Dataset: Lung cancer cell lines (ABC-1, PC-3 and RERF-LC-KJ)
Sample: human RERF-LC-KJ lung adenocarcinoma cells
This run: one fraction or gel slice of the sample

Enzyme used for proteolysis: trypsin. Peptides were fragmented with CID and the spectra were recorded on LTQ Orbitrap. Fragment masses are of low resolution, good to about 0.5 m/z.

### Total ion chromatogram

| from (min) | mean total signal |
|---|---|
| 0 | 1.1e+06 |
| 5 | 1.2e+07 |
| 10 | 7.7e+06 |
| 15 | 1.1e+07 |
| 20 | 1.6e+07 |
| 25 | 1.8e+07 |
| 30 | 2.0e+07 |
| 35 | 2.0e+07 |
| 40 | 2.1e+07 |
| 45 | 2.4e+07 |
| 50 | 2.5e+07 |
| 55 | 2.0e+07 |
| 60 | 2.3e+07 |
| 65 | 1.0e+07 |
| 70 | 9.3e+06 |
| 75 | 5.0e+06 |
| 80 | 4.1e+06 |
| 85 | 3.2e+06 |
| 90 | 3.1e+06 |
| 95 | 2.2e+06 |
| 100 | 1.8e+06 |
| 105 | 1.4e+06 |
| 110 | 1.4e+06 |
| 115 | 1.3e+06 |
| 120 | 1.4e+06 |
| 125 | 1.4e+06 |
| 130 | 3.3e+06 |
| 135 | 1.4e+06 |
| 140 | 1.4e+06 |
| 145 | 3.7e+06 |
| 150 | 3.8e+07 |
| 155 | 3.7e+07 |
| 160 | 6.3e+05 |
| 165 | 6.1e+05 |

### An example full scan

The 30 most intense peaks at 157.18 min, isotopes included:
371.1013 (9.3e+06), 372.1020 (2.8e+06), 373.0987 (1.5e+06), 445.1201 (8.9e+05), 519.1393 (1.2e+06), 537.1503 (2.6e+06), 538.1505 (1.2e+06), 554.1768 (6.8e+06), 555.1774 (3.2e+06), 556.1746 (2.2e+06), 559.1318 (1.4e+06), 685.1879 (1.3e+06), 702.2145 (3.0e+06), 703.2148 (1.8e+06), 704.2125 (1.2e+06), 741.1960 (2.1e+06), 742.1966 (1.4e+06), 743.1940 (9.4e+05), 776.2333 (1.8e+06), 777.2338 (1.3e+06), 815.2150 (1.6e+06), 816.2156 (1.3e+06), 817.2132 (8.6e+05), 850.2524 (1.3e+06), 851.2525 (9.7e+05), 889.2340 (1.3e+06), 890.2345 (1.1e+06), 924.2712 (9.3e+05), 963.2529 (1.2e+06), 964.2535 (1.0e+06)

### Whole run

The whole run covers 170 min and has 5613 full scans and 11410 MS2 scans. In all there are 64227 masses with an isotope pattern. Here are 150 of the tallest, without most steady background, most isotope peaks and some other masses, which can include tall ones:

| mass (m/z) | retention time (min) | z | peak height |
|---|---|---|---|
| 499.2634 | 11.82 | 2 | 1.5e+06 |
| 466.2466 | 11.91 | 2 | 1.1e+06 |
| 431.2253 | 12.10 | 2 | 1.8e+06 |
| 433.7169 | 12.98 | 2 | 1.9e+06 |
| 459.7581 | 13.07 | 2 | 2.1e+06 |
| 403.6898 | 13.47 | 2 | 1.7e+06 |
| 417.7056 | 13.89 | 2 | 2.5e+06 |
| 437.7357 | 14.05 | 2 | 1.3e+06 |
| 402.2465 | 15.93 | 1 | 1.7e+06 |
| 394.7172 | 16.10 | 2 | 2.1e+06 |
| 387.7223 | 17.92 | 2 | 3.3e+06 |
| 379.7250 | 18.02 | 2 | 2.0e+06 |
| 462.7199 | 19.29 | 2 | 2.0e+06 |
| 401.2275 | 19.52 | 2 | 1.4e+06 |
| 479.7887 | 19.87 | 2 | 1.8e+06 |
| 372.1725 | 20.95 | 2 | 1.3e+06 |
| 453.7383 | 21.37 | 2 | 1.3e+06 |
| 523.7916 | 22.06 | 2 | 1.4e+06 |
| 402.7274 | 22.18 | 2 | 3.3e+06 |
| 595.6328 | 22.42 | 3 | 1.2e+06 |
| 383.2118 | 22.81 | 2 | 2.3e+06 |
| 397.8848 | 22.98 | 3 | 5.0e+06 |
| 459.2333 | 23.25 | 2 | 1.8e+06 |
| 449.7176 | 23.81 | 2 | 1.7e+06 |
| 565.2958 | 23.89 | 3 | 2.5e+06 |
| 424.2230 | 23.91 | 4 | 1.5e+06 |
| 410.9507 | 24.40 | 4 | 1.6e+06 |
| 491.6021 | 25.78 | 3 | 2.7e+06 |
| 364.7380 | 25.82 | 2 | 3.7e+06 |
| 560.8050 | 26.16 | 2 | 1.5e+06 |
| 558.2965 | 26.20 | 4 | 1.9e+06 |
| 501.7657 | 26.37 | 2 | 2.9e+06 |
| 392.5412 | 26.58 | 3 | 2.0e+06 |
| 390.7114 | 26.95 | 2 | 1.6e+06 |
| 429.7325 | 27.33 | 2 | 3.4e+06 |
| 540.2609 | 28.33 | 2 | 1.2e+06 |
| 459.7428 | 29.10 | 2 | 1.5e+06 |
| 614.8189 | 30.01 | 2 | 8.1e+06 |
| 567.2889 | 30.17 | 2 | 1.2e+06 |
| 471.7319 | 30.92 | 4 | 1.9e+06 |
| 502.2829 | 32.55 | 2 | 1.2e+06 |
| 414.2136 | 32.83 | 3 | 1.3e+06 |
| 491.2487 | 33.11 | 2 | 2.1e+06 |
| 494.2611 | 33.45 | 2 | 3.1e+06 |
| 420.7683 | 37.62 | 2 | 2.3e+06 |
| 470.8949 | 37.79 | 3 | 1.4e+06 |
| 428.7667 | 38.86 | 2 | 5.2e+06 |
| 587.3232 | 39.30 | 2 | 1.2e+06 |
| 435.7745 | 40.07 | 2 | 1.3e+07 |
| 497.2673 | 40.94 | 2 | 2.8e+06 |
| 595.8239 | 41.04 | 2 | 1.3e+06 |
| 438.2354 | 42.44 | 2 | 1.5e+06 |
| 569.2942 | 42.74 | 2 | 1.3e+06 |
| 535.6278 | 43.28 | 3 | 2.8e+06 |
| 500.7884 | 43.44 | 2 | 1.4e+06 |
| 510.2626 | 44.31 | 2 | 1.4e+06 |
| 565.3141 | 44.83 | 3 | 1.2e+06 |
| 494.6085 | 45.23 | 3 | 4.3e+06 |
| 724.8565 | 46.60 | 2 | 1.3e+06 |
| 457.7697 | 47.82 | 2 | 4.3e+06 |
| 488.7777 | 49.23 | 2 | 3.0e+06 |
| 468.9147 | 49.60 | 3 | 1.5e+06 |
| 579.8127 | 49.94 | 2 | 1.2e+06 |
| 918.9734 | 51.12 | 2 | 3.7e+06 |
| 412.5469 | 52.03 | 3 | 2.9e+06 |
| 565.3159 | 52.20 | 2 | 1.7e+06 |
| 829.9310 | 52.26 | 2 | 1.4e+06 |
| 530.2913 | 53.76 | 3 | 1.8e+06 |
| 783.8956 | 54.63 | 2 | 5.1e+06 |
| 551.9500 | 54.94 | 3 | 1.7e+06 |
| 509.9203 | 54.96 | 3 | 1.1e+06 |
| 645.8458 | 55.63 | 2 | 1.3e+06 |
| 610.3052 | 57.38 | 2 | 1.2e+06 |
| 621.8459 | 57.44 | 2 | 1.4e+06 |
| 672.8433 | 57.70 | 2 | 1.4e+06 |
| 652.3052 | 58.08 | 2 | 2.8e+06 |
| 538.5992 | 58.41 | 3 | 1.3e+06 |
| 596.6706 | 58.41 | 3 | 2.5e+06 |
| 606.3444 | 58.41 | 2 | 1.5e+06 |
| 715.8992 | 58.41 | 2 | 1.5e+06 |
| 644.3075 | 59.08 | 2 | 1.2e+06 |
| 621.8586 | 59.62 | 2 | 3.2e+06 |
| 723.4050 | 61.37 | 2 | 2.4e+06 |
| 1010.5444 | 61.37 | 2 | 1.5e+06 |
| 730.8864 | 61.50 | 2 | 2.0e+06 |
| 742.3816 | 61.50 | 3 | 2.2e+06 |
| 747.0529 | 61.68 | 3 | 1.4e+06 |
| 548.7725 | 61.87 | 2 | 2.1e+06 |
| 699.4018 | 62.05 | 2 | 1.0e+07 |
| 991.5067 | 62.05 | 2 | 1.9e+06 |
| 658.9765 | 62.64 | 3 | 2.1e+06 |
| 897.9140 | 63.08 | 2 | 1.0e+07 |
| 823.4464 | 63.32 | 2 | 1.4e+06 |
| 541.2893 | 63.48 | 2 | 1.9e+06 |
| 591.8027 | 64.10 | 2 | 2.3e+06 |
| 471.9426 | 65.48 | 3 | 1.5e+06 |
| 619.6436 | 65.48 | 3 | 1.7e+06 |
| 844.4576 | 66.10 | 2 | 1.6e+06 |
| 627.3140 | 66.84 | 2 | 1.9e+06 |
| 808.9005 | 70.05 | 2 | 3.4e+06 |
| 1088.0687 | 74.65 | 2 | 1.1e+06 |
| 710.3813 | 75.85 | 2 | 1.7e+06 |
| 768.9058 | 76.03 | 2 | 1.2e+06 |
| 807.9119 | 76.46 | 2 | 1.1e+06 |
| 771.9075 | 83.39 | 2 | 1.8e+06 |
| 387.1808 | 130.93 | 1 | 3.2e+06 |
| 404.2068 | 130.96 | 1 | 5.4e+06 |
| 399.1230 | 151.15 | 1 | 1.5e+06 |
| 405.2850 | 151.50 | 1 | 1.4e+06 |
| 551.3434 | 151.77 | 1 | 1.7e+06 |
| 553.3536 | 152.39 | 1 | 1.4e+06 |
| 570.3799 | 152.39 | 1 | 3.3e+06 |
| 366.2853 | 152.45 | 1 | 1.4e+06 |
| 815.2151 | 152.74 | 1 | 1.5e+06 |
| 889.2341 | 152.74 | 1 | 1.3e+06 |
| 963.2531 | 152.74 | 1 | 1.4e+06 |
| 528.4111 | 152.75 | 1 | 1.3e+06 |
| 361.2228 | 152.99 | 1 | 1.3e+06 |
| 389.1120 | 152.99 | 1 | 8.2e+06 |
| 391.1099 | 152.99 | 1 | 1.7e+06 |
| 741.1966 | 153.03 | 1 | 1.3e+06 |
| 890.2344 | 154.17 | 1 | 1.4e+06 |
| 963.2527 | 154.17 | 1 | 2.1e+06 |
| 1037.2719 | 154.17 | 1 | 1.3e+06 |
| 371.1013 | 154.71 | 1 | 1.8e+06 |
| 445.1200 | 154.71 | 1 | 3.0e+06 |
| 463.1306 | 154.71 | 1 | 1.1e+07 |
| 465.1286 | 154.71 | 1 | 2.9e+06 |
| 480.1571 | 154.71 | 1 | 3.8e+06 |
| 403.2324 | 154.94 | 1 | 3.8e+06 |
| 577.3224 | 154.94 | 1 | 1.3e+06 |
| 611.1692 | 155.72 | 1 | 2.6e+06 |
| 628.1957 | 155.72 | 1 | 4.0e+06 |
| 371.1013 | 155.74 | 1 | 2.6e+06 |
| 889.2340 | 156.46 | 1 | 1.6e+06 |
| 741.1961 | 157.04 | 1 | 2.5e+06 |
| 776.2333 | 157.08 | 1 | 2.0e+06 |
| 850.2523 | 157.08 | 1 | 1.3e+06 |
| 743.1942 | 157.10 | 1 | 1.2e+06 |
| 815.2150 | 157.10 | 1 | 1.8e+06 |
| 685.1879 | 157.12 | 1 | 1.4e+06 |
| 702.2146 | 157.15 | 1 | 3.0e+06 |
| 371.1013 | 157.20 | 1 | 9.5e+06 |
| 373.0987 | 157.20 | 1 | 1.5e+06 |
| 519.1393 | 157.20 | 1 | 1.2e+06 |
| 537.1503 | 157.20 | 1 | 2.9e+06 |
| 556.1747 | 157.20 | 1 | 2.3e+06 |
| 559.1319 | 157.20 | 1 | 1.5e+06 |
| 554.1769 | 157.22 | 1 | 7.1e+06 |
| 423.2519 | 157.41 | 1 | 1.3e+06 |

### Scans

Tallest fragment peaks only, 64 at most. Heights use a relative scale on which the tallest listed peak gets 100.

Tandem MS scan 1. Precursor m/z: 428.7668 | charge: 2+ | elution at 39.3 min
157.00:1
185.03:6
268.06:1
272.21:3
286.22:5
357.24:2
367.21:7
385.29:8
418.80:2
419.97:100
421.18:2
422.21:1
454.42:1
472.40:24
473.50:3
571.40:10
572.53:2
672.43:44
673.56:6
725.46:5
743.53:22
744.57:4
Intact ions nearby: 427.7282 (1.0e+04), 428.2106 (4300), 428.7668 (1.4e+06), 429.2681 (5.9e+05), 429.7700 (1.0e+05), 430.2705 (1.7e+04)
Sequence: VTIASLPR
Certainty: likely
Lower-ranked matches: none close
From: Inositol 1,4,5-triphosphate receptor associated 2 (IRAG2, Q12912), if the peptide is right
Interpreted peaks: 419.97 p-H2O^2, 472.40 y4 or b5, 286.22 a3, 272.21 y2

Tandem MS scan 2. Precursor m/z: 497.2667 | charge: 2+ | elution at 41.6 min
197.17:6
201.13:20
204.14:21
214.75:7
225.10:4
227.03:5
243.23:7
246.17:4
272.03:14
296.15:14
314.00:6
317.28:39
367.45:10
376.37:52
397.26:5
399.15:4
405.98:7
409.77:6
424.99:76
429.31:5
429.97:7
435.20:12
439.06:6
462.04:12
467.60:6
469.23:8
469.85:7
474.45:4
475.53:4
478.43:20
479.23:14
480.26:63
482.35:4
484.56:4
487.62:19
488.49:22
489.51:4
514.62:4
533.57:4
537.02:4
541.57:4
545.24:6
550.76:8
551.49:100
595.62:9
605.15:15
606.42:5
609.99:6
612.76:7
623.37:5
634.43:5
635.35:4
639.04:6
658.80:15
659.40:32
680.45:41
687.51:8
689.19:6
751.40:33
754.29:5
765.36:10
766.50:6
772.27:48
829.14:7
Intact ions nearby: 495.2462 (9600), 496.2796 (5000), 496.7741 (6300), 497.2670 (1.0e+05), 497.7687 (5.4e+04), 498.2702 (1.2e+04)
Sequence: EIAEAYLGK
Certainty: confident
Lower-ranked matches: none close
From: Heat shock cognate 71 kDa protein (HSPA8, P11142)
Interpreted peaks: 551.49 y5, 480.26 y4, 376.37 y7^2, 680.45 y6, 317.28 y3, 751.40 y7, 659.40 b6-H2O, 488.49 p-H2O^2, 204.14 y2, 296.15 b3-H2O, 367.45 y7-H2O^2, 243.23 b2, 225.10 b2-H2O

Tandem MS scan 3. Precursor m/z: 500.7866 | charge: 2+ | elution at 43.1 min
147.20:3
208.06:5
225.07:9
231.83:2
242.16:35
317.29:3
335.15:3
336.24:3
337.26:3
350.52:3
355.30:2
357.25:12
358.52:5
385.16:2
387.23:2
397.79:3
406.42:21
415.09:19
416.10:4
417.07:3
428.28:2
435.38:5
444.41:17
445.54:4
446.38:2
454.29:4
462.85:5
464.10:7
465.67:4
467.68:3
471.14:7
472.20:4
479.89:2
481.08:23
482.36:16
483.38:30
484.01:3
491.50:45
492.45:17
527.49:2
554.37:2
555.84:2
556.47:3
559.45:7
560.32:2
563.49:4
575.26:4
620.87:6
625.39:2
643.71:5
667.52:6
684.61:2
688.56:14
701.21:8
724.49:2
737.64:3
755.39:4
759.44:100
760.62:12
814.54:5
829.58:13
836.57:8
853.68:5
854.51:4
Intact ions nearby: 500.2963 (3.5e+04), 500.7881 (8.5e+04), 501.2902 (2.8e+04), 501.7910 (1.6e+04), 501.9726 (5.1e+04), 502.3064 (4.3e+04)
Sequence: LQAEIEGLK
Certainty: confident
Lower-ranked matches: none close
From: Keratin, type II cytoskeletal 8 (KRT8, P05787) (or a close relative)
Interpreted peaks: 759.44 y7, 491.50 p-H2O^2, 242.16 b2, 444.41 y8^2, 688.56 y6, 760.62 y7 13C, 225.07 b2-NH3, 836.57 b8-H2O, 559.45 y5, 317.29 y3, 147.20 y1, 428.28 y4-H2O, 724.49 b7-NH3, 560.32 y5 13C

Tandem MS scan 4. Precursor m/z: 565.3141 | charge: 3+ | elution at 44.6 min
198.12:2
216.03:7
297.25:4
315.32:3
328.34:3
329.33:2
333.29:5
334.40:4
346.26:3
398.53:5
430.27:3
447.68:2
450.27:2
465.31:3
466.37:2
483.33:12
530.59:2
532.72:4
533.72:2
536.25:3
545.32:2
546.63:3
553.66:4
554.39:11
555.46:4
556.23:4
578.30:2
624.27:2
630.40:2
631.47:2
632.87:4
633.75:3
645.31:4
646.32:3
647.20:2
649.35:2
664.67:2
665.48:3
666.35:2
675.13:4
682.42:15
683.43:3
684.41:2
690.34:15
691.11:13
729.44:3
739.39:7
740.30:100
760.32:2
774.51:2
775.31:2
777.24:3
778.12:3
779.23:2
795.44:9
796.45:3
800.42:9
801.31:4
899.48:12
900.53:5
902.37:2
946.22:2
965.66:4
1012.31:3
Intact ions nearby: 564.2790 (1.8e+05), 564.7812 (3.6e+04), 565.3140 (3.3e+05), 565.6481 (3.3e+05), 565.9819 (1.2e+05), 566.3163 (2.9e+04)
Sequence: SKVDEAVAVLQAHQAK
Certainty: confident
Lower-ranked matches: none close
From: Polyadenylate-binding protein 1 (PABPC1, P11940) (or a close relative)
Interpreted peaks: 740.30 y14^2, 682.42 y6, 690.34 y13^2, 483.33 y4, 899.48 b9, 554.39 y5, 800.42 b8, 795.44 y7, 900.53 b9 13C, 632.87 y12^2, 801.31 b8 13C, 555.46 y5 13C, 297.25 b3-H2O, 965.66 y9, 729.44 b7, 346.26 y3, 796.45 y7 13C, 465.31 y4-H2O, 315.32 b3, 430.27 b4, 683.43 y6 13C, 630.40 b6, 198.12 b2-H2O

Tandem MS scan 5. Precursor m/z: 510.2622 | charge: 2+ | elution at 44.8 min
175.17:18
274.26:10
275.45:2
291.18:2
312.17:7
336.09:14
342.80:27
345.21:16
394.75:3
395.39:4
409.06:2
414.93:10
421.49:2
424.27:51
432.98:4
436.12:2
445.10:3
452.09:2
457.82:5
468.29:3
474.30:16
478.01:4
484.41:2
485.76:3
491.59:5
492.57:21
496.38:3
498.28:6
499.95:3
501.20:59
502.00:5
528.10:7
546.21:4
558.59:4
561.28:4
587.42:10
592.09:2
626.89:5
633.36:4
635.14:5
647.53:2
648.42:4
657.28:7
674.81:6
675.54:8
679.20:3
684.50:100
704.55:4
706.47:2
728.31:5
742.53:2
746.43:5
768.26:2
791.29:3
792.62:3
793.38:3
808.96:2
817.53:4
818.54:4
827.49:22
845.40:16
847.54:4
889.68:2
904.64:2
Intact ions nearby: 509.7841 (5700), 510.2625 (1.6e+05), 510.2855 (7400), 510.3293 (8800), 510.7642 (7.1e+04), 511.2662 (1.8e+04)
Sequence: GDYPLEAVR
Certainty: confident
Lower-ranked matches: none close
From: Pyruvate kinase PKM (PKM, P14618)
Interpreted peaks: 684.50 y6, 501.20 p-H2O^2, 424.27 y7^2, 342.80 y6^2, 827.49 b8-H2O, 175.17 y1, 845.40 b8, 345.21 y3, 474.30 y4, 336.09 b3, 587.42 y5, 274.26 y2, 675.54 b6, 657.28 b6-H2O, 746.43 b7, 728.31 b7-H2O, 546.21 b5, 847.54 y7

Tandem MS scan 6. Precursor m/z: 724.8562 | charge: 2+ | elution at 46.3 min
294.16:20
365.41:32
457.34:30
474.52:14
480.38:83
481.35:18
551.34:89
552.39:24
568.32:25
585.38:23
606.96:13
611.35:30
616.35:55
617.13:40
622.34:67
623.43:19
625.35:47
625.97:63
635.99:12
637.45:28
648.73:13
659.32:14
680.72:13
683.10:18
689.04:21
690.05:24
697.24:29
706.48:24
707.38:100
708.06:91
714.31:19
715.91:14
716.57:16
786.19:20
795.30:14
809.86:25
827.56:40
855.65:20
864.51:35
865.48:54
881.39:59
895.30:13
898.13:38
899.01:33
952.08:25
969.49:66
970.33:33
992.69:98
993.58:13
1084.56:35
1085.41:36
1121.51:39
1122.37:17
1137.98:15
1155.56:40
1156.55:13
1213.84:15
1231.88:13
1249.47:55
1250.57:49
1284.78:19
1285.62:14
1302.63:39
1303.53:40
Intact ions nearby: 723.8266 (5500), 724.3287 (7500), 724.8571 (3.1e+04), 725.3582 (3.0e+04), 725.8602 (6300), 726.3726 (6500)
Sequence: AQQEQELAADAFK
Certainty: confident
Lower-ranked matches: none close
From: Glucosidase 2 subunit beta (PRKCSH, P14314)
Interpreted peaks: 992.69 y9, 551.34 y5, 480.38 y4, 622.34 y6, 969.49 b9, 1249.47 y11, 1250.57 y11 13C, 625.35 y11^2, 827.56 b7, 1155.56 b11, 1121.51 y10, 1302.63 b12, 864.51 y8, 1084.56 b10, 970.33 b9 13C, 365.41 y3, 457.34 b4, 697.24 b6-NH3, 568.32 b5-NH3, 552.39 y5 13C, 585.38 b5, 294.16 y2, 714.31 b6, 623.43 y6 13C, 481.35 y4 13C, 1122.37 y10 13C, 715.91 p-H2O^2, 993.58 y9 13C, 1156.55 b11 13C

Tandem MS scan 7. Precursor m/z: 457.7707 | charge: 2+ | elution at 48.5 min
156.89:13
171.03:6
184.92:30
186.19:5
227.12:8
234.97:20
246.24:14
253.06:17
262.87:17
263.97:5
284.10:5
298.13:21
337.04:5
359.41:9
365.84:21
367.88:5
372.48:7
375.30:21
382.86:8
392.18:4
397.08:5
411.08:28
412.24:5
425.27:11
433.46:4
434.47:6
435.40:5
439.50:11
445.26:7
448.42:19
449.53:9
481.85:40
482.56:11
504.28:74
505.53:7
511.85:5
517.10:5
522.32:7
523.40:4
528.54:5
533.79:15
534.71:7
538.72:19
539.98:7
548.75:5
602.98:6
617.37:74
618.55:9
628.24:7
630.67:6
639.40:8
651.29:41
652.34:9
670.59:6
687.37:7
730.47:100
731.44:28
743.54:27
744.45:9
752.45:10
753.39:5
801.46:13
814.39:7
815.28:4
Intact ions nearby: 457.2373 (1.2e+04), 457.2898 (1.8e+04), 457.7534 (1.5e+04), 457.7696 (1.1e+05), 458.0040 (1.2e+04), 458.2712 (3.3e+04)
Sequence: IALLEEAR
Certainty: confident
Lower-ranked matches: none close
From: Ezrin (EZR, P15311) (or a close relative)
Interpreted peaks: 730.47 y6, 617.37 y5, 504.28 y4, 651.29 b6-H2O, 184.92 b2, 731.44 y6 13C, 365.84 y6^2, 375.30 y3, 298.13 b3, 246.24 y2, 801.46 y7, 652.34 b6-H2O 13C, 618.55 y5 13C, 522.32 b5-H2O

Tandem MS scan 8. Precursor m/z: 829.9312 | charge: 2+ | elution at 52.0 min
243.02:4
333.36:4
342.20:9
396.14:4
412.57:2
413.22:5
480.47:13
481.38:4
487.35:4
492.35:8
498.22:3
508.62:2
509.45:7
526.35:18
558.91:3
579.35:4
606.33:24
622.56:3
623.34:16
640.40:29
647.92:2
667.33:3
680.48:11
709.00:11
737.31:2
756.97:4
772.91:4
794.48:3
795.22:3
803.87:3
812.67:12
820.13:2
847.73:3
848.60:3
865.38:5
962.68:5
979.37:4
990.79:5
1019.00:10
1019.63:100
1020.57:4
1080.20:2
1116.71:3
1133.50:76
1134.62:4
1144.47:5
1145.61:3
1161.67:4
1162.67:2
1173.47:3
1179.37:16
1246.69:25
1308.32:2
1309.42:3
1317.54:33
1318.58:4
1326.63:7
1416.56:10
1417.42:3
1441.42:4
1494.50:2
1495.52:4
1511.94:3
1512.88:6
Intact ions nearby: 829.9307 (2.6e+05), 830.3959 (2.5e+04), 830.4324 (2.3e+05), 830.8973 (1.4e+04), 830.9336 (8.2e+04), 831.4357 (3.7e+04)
Sequence: NQVALNPQNTVFDAK
Certainty: confident
Lower-ranked matches: none close
From: Heat shock 70 kDa protein 1A (HSPA1A, P0DMV8)
Interpreted peaks: 1019.63 y9, 1133.50 y10, 1317.54 y12, 640.40 b6, 1246.69 y11, 526.35 b5, 623.34 b6-NH3, 1179.37 b11, 480.47 y4, 709.00 y13^2, 680.48 y6, 1416.56 y13, 342.20 b3, 1326.63 b12, 509.45 b5-NH3, 1512.88 b14, 413.22 b4, 865.38 b8, 333.36 y3, 1134.62 y10 13C, 579.35 y5, 1161.67 b11-H2O, 243.02 b2, 396.14 b4-NH3, 772.91 y14^2, 979.37 b9, 1020.57 y9 13C, 1318.58 y12 13C, 481.38 y4 13C, 1417.42 y13 13C, 498.22 a5, 794.48 y7, 737.31 b7

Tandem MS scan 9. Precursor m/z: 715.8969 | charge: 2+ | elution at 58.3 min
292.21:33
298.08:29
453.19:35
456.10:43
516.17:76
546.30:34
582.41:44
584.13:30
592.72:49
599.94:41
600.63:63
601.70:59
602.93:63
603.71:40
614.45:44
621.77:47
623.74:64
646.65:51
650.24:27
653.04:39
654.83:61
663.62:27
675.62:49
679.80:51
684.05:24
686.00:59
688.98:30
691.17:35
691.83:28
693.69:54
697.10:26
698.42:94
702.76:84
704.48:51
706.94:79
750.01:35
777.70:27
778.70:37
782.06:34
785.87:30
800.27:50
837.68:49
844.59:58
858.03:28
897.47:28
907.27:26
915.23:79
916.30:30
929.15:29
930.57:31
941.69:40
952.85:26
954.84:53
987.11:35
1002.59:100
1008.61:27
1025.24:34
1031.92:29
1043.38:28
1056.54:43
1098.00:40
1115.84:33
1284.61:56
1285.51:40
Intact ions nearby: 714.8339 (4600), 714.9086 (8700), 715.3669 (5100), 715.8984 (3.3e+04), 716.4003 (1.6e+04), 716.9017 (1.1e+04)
Sequence: IDSLSAQLSQLQK
Certainty: confident
Lower-ranked matches: none close
From: Prelamin-A/C (LMNA, P02545)
Interpreted peaks: 1002.59 y9, 706.94 p-H2O^2, 915.23 y8 or b9, 516.17 y4 or b5, 844.59 y7, 1284.61 b12, 1285.51 b12 13C, 298.08 b3-H2O, 1043.38 b10, 897.47 b9-H2O or y8-H2O, 650.24 y12-H2O^2, 697.10 b7-H2O

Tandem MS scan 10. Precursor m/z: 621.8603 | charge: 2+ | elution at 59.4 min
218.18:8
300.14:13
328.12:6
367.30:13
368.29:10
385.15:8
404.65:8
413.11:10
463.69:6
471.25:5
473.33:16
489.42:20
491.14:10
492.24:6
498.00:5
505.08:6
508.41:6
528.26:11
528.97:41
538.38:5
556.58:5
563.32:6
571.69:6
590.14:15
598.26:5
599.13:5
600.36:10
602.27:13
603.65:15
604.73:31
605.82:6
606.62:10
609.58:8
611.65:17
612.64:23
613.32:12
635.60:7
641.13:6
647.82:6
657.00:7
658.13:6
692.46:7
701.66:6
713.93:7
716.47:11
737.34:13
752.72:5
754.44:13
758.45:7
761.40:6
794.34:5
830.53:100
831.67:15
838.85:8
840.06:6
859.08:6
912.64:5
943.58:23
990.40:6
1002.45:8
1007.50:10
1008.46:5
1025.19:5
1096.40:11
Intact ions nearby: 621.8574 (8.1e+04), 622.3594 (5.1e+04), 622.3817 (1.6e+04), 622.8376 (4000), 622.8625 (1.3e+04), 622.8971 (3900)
Sequence: ADLINNLGTIAK
Certainty: confident
Lower-ranked matches: none close
From: Heat shock protein HSP 90-beta (HSP90AB1, P08238) (or a close relative)
Interpreted peaks: 830.53 y8, 528.97 y10^2, 943.58 y9, 489.42 y5, 831.67 y8 13C, 737.34 b7-NH3, 602.27 y6, 300.14 b3, 754.44 b7, 716.47 y7, 1007.50 b10-H2O, 413.11 b4, 218.18 y2, 794.34 b8-NH3, 471.25 y5-H2O, 912.64 b9

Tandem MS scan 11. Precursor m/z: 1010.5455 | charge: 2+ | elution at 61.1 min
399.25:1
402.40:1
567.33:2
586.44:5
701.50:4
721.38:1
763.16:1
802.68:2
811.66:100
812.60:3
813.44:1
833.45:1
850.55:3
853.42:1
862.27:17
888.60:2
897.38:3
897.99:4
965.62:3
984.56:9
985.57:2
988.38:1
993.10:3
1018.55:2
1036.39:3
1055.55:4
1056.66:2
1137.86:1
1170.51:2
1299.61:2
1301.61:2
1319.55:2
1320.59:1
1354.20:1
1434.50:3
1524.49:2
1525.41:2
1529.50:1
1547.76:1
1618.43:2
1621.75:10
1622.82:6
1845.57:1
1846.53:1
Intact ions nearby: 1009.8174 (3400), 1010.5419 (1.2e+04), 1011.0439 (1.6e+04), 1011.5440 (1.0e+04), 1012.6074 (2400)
Sequence: ILATPPQEDAPSVDIANIR
Certainty: confident
Lower-ranked matches: none close
From: Transketolase (TKT, P29401)
Interpreted peaks: 811.66 y15^2, 862.27 y16^2, 1621.75 y15, 984.56 y9, 1622.82 y15 13C, 586.44 y5, 701.50 y6, 1055.55 y10, 1036.39 b10, 897.38 y17^2, 965.62 b9, 850.55 b8, 1434.50 b14, 1170.51 y11, 1524.49 y14, 1301.61 b13-H2O, 985.57 y9 13C, 1525.41 y14 13C, 1056.66 y10 13C, 1547.76 b15

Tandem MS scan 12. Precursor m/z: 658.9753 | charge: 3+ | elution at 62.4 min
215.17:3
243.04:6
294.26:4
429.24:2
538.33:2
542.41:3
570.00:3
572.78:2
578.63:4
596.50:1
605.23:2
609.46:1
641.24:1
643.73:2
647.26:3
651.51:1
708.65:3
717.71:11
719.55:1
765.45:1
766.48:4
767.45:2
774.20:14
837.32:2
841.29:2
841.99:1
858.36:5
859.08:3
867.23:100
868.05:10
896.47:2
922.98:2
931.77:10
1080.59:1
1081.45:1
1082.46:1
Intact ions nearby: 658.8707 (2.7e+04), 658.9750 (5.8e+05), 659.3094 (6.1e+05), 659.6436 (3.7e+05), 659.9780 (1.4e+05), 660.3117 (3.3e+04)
Sequence: IEWLESHQDADIEDFK
Certainty: confident
Lower-ranked matches: none close
From: Endoplasmic reticulum chaperone BiP (HSPA5, P11021)
Interpreted peaks: 867.23 y14^2, 774.20 y13^2, 717.71 y12^2, 931.77 y15^2, 766.48 y6, 294.26 y2, 578.63 y14^3, 215.17 a2, 570.00 b9^2, 542.41 b4, 429.24 b3, 841.29 b14^2, 538.33 y4, 767.45 y6 13C, 1080.59 y9

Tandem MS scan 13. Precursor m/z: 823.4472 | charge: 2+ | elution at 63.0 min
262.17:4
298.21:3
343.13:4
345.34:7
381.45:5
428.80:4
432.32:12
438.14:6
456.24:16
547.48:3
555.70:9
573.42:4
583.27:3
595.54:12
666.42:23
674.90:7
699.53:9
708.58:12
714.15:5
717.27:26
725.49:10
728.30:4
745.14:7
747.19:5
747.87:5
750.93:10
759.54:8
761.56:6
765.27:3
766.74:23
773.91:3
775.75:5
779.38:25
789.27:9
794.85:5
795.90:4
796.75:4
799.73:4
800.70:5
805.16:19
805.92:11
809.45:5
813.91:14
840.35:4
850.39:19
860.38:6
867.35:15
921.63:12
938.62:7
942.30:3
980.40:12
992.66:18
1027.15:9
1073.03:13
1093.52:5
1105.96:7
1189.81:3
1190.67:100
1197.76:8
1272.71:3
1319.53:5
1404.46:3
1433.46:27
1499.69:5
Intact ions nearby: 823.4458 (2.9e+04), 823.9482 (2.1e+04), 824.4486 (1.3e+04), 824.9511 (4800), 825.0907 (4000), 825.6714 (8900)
Sequence: VINEPTAAALAYGLDK
Certainty: confident
Lower-ranked matches: none close
From: Stress-70 protein, mitochondrial (HSPA9, P38646)
Interpreted peaks: 1190.67 y12, 717.27 y14^2, 779.38 y7, 666.42 y6, 850.39 y8 or b9-NH3, 992.66 y10, 456.24 b4, 867.35 b9, 595.54 y5, 921.63 y9, 980.40 b10, 708.58 b7-NH3 or y14-H2O^2, 432.32 y4, 725.49 b7, 1197.76 b12-NH3, 761.56 y7-H2O, 438.14 b4-H2O, 1093.52 y11, 1499.69 b15, 262.17 y2, 773.91 y15^2, 547.48 y11^2

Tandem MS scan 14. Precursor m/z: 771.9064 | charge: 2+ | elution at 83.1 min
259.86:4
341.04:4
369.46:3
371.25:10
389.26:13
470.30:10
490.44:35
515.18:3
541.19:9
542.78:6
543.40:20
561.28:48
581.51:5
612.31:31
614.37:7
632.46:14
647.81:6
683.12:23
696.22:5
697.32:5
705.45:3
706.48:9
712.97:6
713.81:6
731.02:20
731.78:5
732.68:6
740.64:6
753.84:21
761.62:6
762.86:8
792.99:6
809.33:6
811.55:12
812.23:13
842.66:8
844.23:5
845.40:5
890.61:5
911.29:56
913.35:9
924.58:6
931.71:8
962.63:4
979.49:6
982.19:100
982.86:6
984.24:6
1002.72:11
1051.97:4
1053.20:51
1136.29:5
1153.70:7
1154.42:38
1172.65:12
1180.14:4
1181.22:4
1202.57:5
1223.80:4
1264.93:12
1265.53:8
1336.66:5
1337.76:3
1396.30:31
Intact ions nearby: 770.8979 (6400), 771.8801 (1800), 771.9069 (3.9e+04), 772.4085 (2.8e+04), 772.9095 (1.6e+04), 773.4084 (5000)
Sequence: [+42.0106]-AAGVEAAAEVAATEIK
Certainty: confident
Lower-ranked matches: none close
From: Heterogeneous nuclear ribonucleoprotein M (HNRNPM, P52272)
Interpreted peaks: 982.19 b11, 911.29 b10, 1053.20 b12, 561.28 y5, 1154.42 b13, 490.44 y4, 612.31 b7, 1396.30 b15, 683.12 b8, 543.40 y5-H2O, 632.46 y6, 389.26 y3, 812.23 b9, 1002.72 y10, 470.30 b5, 371.25 y3-H2O, 706.48 y15-H2O^2, 541.19 b6, 913.35 y9-H2O, 762.86 p-H2O^2, 1265.53 b14-H2O, 614.37 y6-H2O, 1202.57 y12, 341.04 b4

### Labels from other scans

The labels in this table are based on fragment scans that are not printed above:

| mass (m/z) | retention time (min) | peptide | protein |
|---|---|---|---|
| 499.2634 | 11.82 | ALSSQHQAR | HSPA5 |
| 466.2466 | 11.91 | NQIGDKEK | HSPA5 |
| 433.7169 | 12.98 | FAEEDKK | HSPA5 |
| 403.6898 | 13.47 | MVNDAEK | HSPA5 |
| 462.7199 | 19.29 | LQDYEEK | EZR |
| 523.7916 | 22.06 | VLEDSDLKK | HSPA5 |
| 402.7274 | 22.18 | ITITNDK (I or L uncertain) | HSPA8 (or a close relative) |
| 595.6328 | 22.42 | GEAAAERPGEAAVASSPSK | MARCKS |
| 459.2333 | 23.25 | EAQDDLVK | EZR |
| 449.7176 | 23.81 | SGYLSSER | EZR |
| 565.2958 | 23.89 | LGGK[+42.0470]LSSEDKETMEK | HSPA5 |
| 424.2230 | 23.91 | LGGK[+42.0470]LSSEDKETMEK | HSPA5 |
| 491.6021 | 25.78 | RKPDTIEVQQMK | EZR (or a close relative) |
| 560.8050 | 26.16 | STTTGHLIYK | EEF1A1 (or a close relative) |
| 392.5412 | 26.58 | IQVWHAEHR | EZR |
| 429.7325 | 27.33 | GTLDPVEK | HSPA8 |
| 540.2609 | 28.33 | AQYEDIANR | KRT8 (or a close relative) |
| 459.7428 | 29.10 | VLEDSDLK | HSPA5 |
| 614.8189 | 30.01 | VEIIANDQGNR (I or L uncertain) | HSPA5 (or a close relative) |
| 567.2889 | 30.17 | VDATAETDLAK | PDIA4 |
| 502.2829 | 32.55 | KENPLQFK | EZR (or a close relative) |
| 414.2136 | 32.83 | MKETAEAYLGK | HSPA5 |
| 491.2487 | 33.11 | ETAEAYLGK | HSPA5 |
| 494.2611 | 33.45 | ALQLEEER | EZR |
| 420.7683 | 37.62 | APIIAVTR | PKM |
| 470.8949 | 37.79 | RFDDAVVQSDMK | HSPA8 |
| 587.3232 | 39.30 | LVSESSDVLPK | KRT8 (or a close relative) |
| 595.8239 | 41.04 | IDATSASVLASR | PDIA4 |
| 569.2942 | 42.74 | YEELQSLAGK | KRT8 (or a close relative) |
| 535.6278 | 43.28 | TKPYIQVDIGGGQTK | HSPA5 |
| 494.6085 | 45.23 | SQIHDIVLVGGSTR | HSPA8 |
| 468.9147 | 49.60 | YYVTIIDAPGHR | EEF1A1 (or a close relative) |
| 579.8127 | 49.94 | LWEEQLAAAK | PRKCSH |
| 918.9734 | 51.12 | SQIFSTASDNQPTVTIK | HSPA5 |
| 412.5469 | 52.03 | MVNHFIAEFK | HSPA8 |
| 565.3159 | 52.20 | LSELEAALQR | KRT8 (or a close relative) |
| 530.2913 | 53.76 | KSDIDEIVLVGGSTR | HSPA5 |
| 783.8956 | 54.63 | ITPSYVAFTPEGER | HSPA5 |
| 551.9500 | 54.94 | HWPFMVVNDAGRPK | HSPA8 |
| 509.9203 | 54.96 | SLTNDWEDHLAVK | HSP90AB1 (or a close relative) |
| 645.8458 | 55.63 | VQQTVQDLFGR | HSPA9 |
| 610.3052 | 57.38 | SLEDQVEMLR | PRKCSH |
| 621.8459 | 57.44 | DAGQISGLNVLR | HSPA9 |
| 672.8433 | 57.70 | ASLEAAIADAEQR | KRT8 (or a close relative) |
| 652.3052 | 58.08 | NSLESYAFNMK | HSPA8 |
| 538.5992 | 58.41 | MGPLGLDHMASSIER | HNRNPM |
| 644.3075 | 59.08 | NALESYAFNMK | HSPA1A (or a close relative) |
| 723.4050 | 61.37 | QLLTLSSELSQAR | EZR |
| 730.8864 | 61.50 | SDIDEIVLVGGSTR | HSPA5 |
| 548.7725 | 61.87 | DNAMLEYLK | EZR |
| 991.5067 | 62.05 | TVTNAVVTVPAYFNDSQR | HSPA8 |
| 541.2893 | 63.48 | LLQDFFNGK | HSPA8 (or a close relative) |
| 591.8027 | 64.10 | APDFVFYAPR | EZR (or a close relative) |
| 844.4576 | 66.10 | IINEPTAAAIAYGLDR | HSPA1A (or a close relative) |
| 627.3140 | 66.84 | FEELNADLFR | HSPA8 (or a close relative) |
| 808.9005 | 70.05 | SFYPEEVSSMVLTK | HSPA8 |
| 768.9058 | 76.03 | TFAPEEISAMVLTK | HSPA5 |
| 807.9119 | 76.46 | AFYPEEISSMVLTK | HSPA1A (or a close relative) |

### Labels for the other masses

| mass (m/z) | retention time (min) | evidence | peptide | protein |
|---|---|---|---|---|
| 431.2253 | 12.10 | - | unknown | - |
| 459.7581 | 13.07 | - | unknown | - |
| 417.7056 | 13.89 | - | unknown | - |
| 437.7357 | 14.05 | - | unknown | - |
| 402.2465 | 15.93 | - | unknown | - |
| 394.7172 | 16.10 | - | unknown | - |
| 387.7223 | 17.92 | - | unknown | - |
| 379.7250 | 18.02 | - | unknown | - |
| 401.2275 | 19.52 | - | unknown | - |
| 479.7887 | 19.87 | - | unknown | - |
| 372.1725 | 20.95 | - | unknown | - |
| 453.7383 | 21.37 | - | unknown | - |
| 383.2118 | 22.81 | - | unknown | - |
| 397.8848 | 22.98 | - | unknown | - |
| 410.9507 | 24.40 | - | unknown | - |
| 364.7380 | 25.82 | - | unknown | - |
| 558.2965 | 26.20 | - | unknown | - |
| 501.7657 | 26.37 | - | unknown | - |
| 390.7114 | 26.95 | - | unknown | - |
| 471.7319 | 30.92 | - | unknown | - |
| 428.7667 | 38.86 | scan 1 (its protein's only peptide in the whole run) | VTIASLPR (uncertain) | IRAG2, if the peptide is right (rests on one peptide) |
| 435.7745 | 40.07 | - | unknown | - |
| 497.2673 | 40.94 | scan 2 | EIAEAYLGK | HSPA8 |
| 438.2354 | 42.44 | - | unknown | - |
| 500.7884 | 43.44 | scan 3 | LQAEIEGLK | KRT8 (or a close relative) |
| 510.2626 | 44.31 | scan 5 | GDYPLEAVR | PKM |
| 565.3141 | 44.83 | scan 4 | SKVDEAVAVLQAHQAK | PABPC1 (or a close relative) |
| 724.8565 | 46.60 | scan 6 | AQQEQELAADAFK | PRKCSH |
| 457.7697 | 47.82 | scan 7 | IALLEEAR | EZR (or a close relative) |
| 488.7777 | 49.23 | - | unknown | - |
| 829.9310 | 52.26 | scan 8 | NQVALNPQNTVFDAK | HSPA1A |
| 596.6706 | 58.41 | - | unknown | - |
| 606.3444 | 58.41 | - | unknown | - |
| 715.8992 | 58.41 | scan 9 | IDSLSAQLSQLQK | LMNA |
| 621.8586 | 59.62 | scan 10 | ADLINNLGTIAK | HSP90AB1 (or a close relative) |
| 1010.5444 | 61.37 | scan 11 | ILATPPQEDAPSVDIANIR | TKT |
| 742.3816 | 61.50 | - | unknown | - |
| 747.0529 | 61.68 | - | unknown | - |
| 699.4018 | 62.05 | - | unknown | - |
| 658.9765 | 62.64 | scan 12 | IEWLESHQDADIEDFK | HSPA5 |
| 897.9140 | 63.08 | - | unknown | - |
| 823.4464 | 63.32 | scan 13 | VINEPTAAALAYGLDK | HSPA9 |
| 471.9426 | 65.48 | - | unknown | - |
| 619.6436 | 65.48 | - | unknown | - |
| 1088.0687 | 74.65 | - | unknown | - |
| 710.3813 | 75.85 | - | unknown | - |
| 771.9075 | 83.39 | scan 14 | [+42.0106]-AAGVEAAAEVAATEIK | HNRNPM |
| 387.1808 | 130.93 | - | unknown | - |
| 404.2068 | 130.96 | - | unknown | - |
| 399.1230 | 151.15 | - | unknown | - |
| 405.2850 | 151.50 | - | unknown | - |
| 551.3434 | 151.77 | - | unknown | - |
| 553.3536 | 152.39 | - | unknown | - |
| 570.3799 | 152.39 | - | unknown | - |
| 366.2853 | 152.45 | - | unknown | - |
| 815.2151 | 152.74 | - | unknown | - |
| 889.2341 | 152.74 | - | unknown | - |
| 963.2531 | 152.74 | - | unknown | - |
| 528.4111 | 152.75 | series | likely a PEG-type polymer or detergent, in a series 44.026 Da apart in neutral mass | - |
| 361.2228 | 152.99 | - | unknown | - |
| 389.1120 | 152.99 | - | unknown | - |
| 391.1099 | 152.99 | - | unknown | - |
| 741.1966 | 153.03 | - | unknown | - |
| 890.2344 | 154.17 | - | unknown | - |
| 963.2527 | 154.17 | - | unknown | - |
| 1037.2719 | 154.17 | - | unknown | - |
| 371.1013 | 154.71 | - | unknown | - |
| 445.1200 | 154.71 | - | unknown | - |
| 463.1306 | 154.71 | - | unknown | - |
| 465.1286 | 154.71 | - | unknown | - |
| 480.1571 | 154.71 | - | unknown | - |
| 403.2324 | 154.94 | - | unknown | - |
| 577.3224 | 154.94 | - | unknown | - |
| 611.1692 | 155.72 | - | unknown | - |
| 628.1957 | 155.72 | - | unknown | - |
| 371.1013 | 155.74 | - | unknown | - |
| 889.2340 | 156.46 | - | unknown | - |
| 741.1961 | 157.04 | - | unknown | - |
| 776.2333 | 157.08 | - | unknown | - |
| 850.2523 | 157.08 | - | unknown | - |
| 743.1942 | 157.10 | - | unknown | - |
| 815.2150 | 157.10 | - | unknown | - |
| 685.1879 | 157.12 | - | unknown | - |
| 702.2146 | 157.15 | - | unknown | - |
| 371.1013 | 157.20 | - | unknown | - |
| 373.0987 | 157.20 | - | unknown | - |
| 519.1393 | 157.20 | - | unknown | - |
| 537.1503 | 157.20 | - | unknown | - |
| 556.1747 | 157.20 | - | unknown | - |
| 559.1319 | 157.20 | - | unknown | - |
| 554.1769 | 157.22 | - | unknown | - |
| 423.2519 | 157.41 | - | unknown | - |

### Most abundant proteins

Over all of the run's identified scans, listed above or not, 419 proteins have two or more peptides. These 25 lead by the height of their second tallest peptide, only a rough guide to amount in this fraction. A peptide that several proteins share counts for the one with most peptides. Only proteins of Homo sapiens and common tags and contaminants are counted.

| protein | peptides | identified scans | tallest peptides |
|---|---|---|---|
| Endoplasmic reticulum chaperone BiP (HSPA5, P11021) | 43 | 162 | 1.1e+07 8.1e+06 5.9e+06 |
| Heat shock cognate 71 kDa protein (HSPA8, P11142) | 31 | 109 | 7.2e+06 5.3e+06 4.3e+06 |
| Ezrin (EZR, P15311) | 38 | 91 | 4.3e+06 3.4e+06 3.1e+06 |
| Heat shock protein HSP 90-beta (HSP90AB1, P08238) | 31 | 46 | 4.0e+06 3.2e+06 1.1e+06 |
| Trypsin (P00761, Sus scrofa), a common contaminant | 5 | 20 | 8.6e+06 3.1e+06 1.8e+06 |
| Elongation factor 1-alpha 1 (EEF1A1, P68104) (or a close relative) | 12 | 21 | 2.3e+06 2.3e+06 1.5e+06 |
| Keratin, type II cytoskeletal 8 (KRT8, P05787) | 32 | 55 | 1.7e+06 1.6e+06 1.4e+06 |
| Pyruvate kinase PKM (PKM, P14618) | 35 | 48 | 2.3e+06 1.6e+06 1.6e+06 |
| Heat shock 70 kDa protein 1A (HSPA1A, P0DMV8) | 19 | 42 | 1.6e+06 1.6e+06 1.5e+06 |
| Stress-70 protein, mitochondrial (HSPA9, P38646) | 29 | 51 | 1.4e+06 1.4e+06 1.3e+06 |
| Heterogeneous nuclear ribonucleoprotein M (HNRNPM, P52272) | 34 | 64 | 1.8e+06 1.3e+06 1.1e+06 |
| Protein disulfide-isomerase A4 (PDIA4, P13667) | 30 | 48 | 1.3e+06 1.2e+06 8.9e+05 |
| Glucosidase 2 subunit beta (PRKCSH, P14314) | 16 | 24 | 1.3e+06 1.2e+06 1.2e+06 |
| Keratin, type II cytoskeletal 7 (KRT7, P08729) | 20 | 32 | 1.2e+06 1.1e+06 1.1e+06 |
| Prelamin-A/C (LMNA, P02545) | 38 | 50 | 1.5e+06 9.9e+05 9.5e+05 |
| Myristoylated alanine-rich C-kinase substrate (MARCKS, P29966) | 13 | 22 | 1.2e+06 9.0e+05 6.3e+05 |
| Transketolase (TKT, P29401) | 17 | 20 | 1.5e+06 8.7e+05 8.0e+05 |
| Polyadenylate-binding protein 1 (PABPC1, P11940) | 30 | 43 | 1.2e+06 7.3e+05 7.2e+05 |
| Probable ATP-dependent RNA helicase DDX17 (DDX17, Q92841) | 18 | 22 | 7.3e+05 7.1e+05 4.6e+05 |
| Actin, cytoplasmic 2 (ACTG1, P63261) (or a close relative) | 11 | 17 | 6.4e+05 6.3e+05 6.1e+05 |
| X-ray repair cross-complementing protein 6 (XRCC6, P12956) | 23 | 30 | 8.9e+05 6.1e+05 4.8e+05 |
| Heterogeneous nuclear ribonucleoprotein Q (SYNCRIP, O60506) | 20 | 24 | 7.1e+05 5.5e+05 5.4e+05 |
| Sciellin (SCEL, O95171) | 33 | 40 | 5.5e+05 5.3e+05 5.0e+05 |
| Glycine--tRNA ligase (GARS1, P41250) | 17 | 20 | 4.9e+05 4.7e+05 4.0e+05 |
| Septin-9 (SEPTIN9, Q9UHD8) | 28 | 32 | 8.0e+05 4.6e+05 4.2e+05 |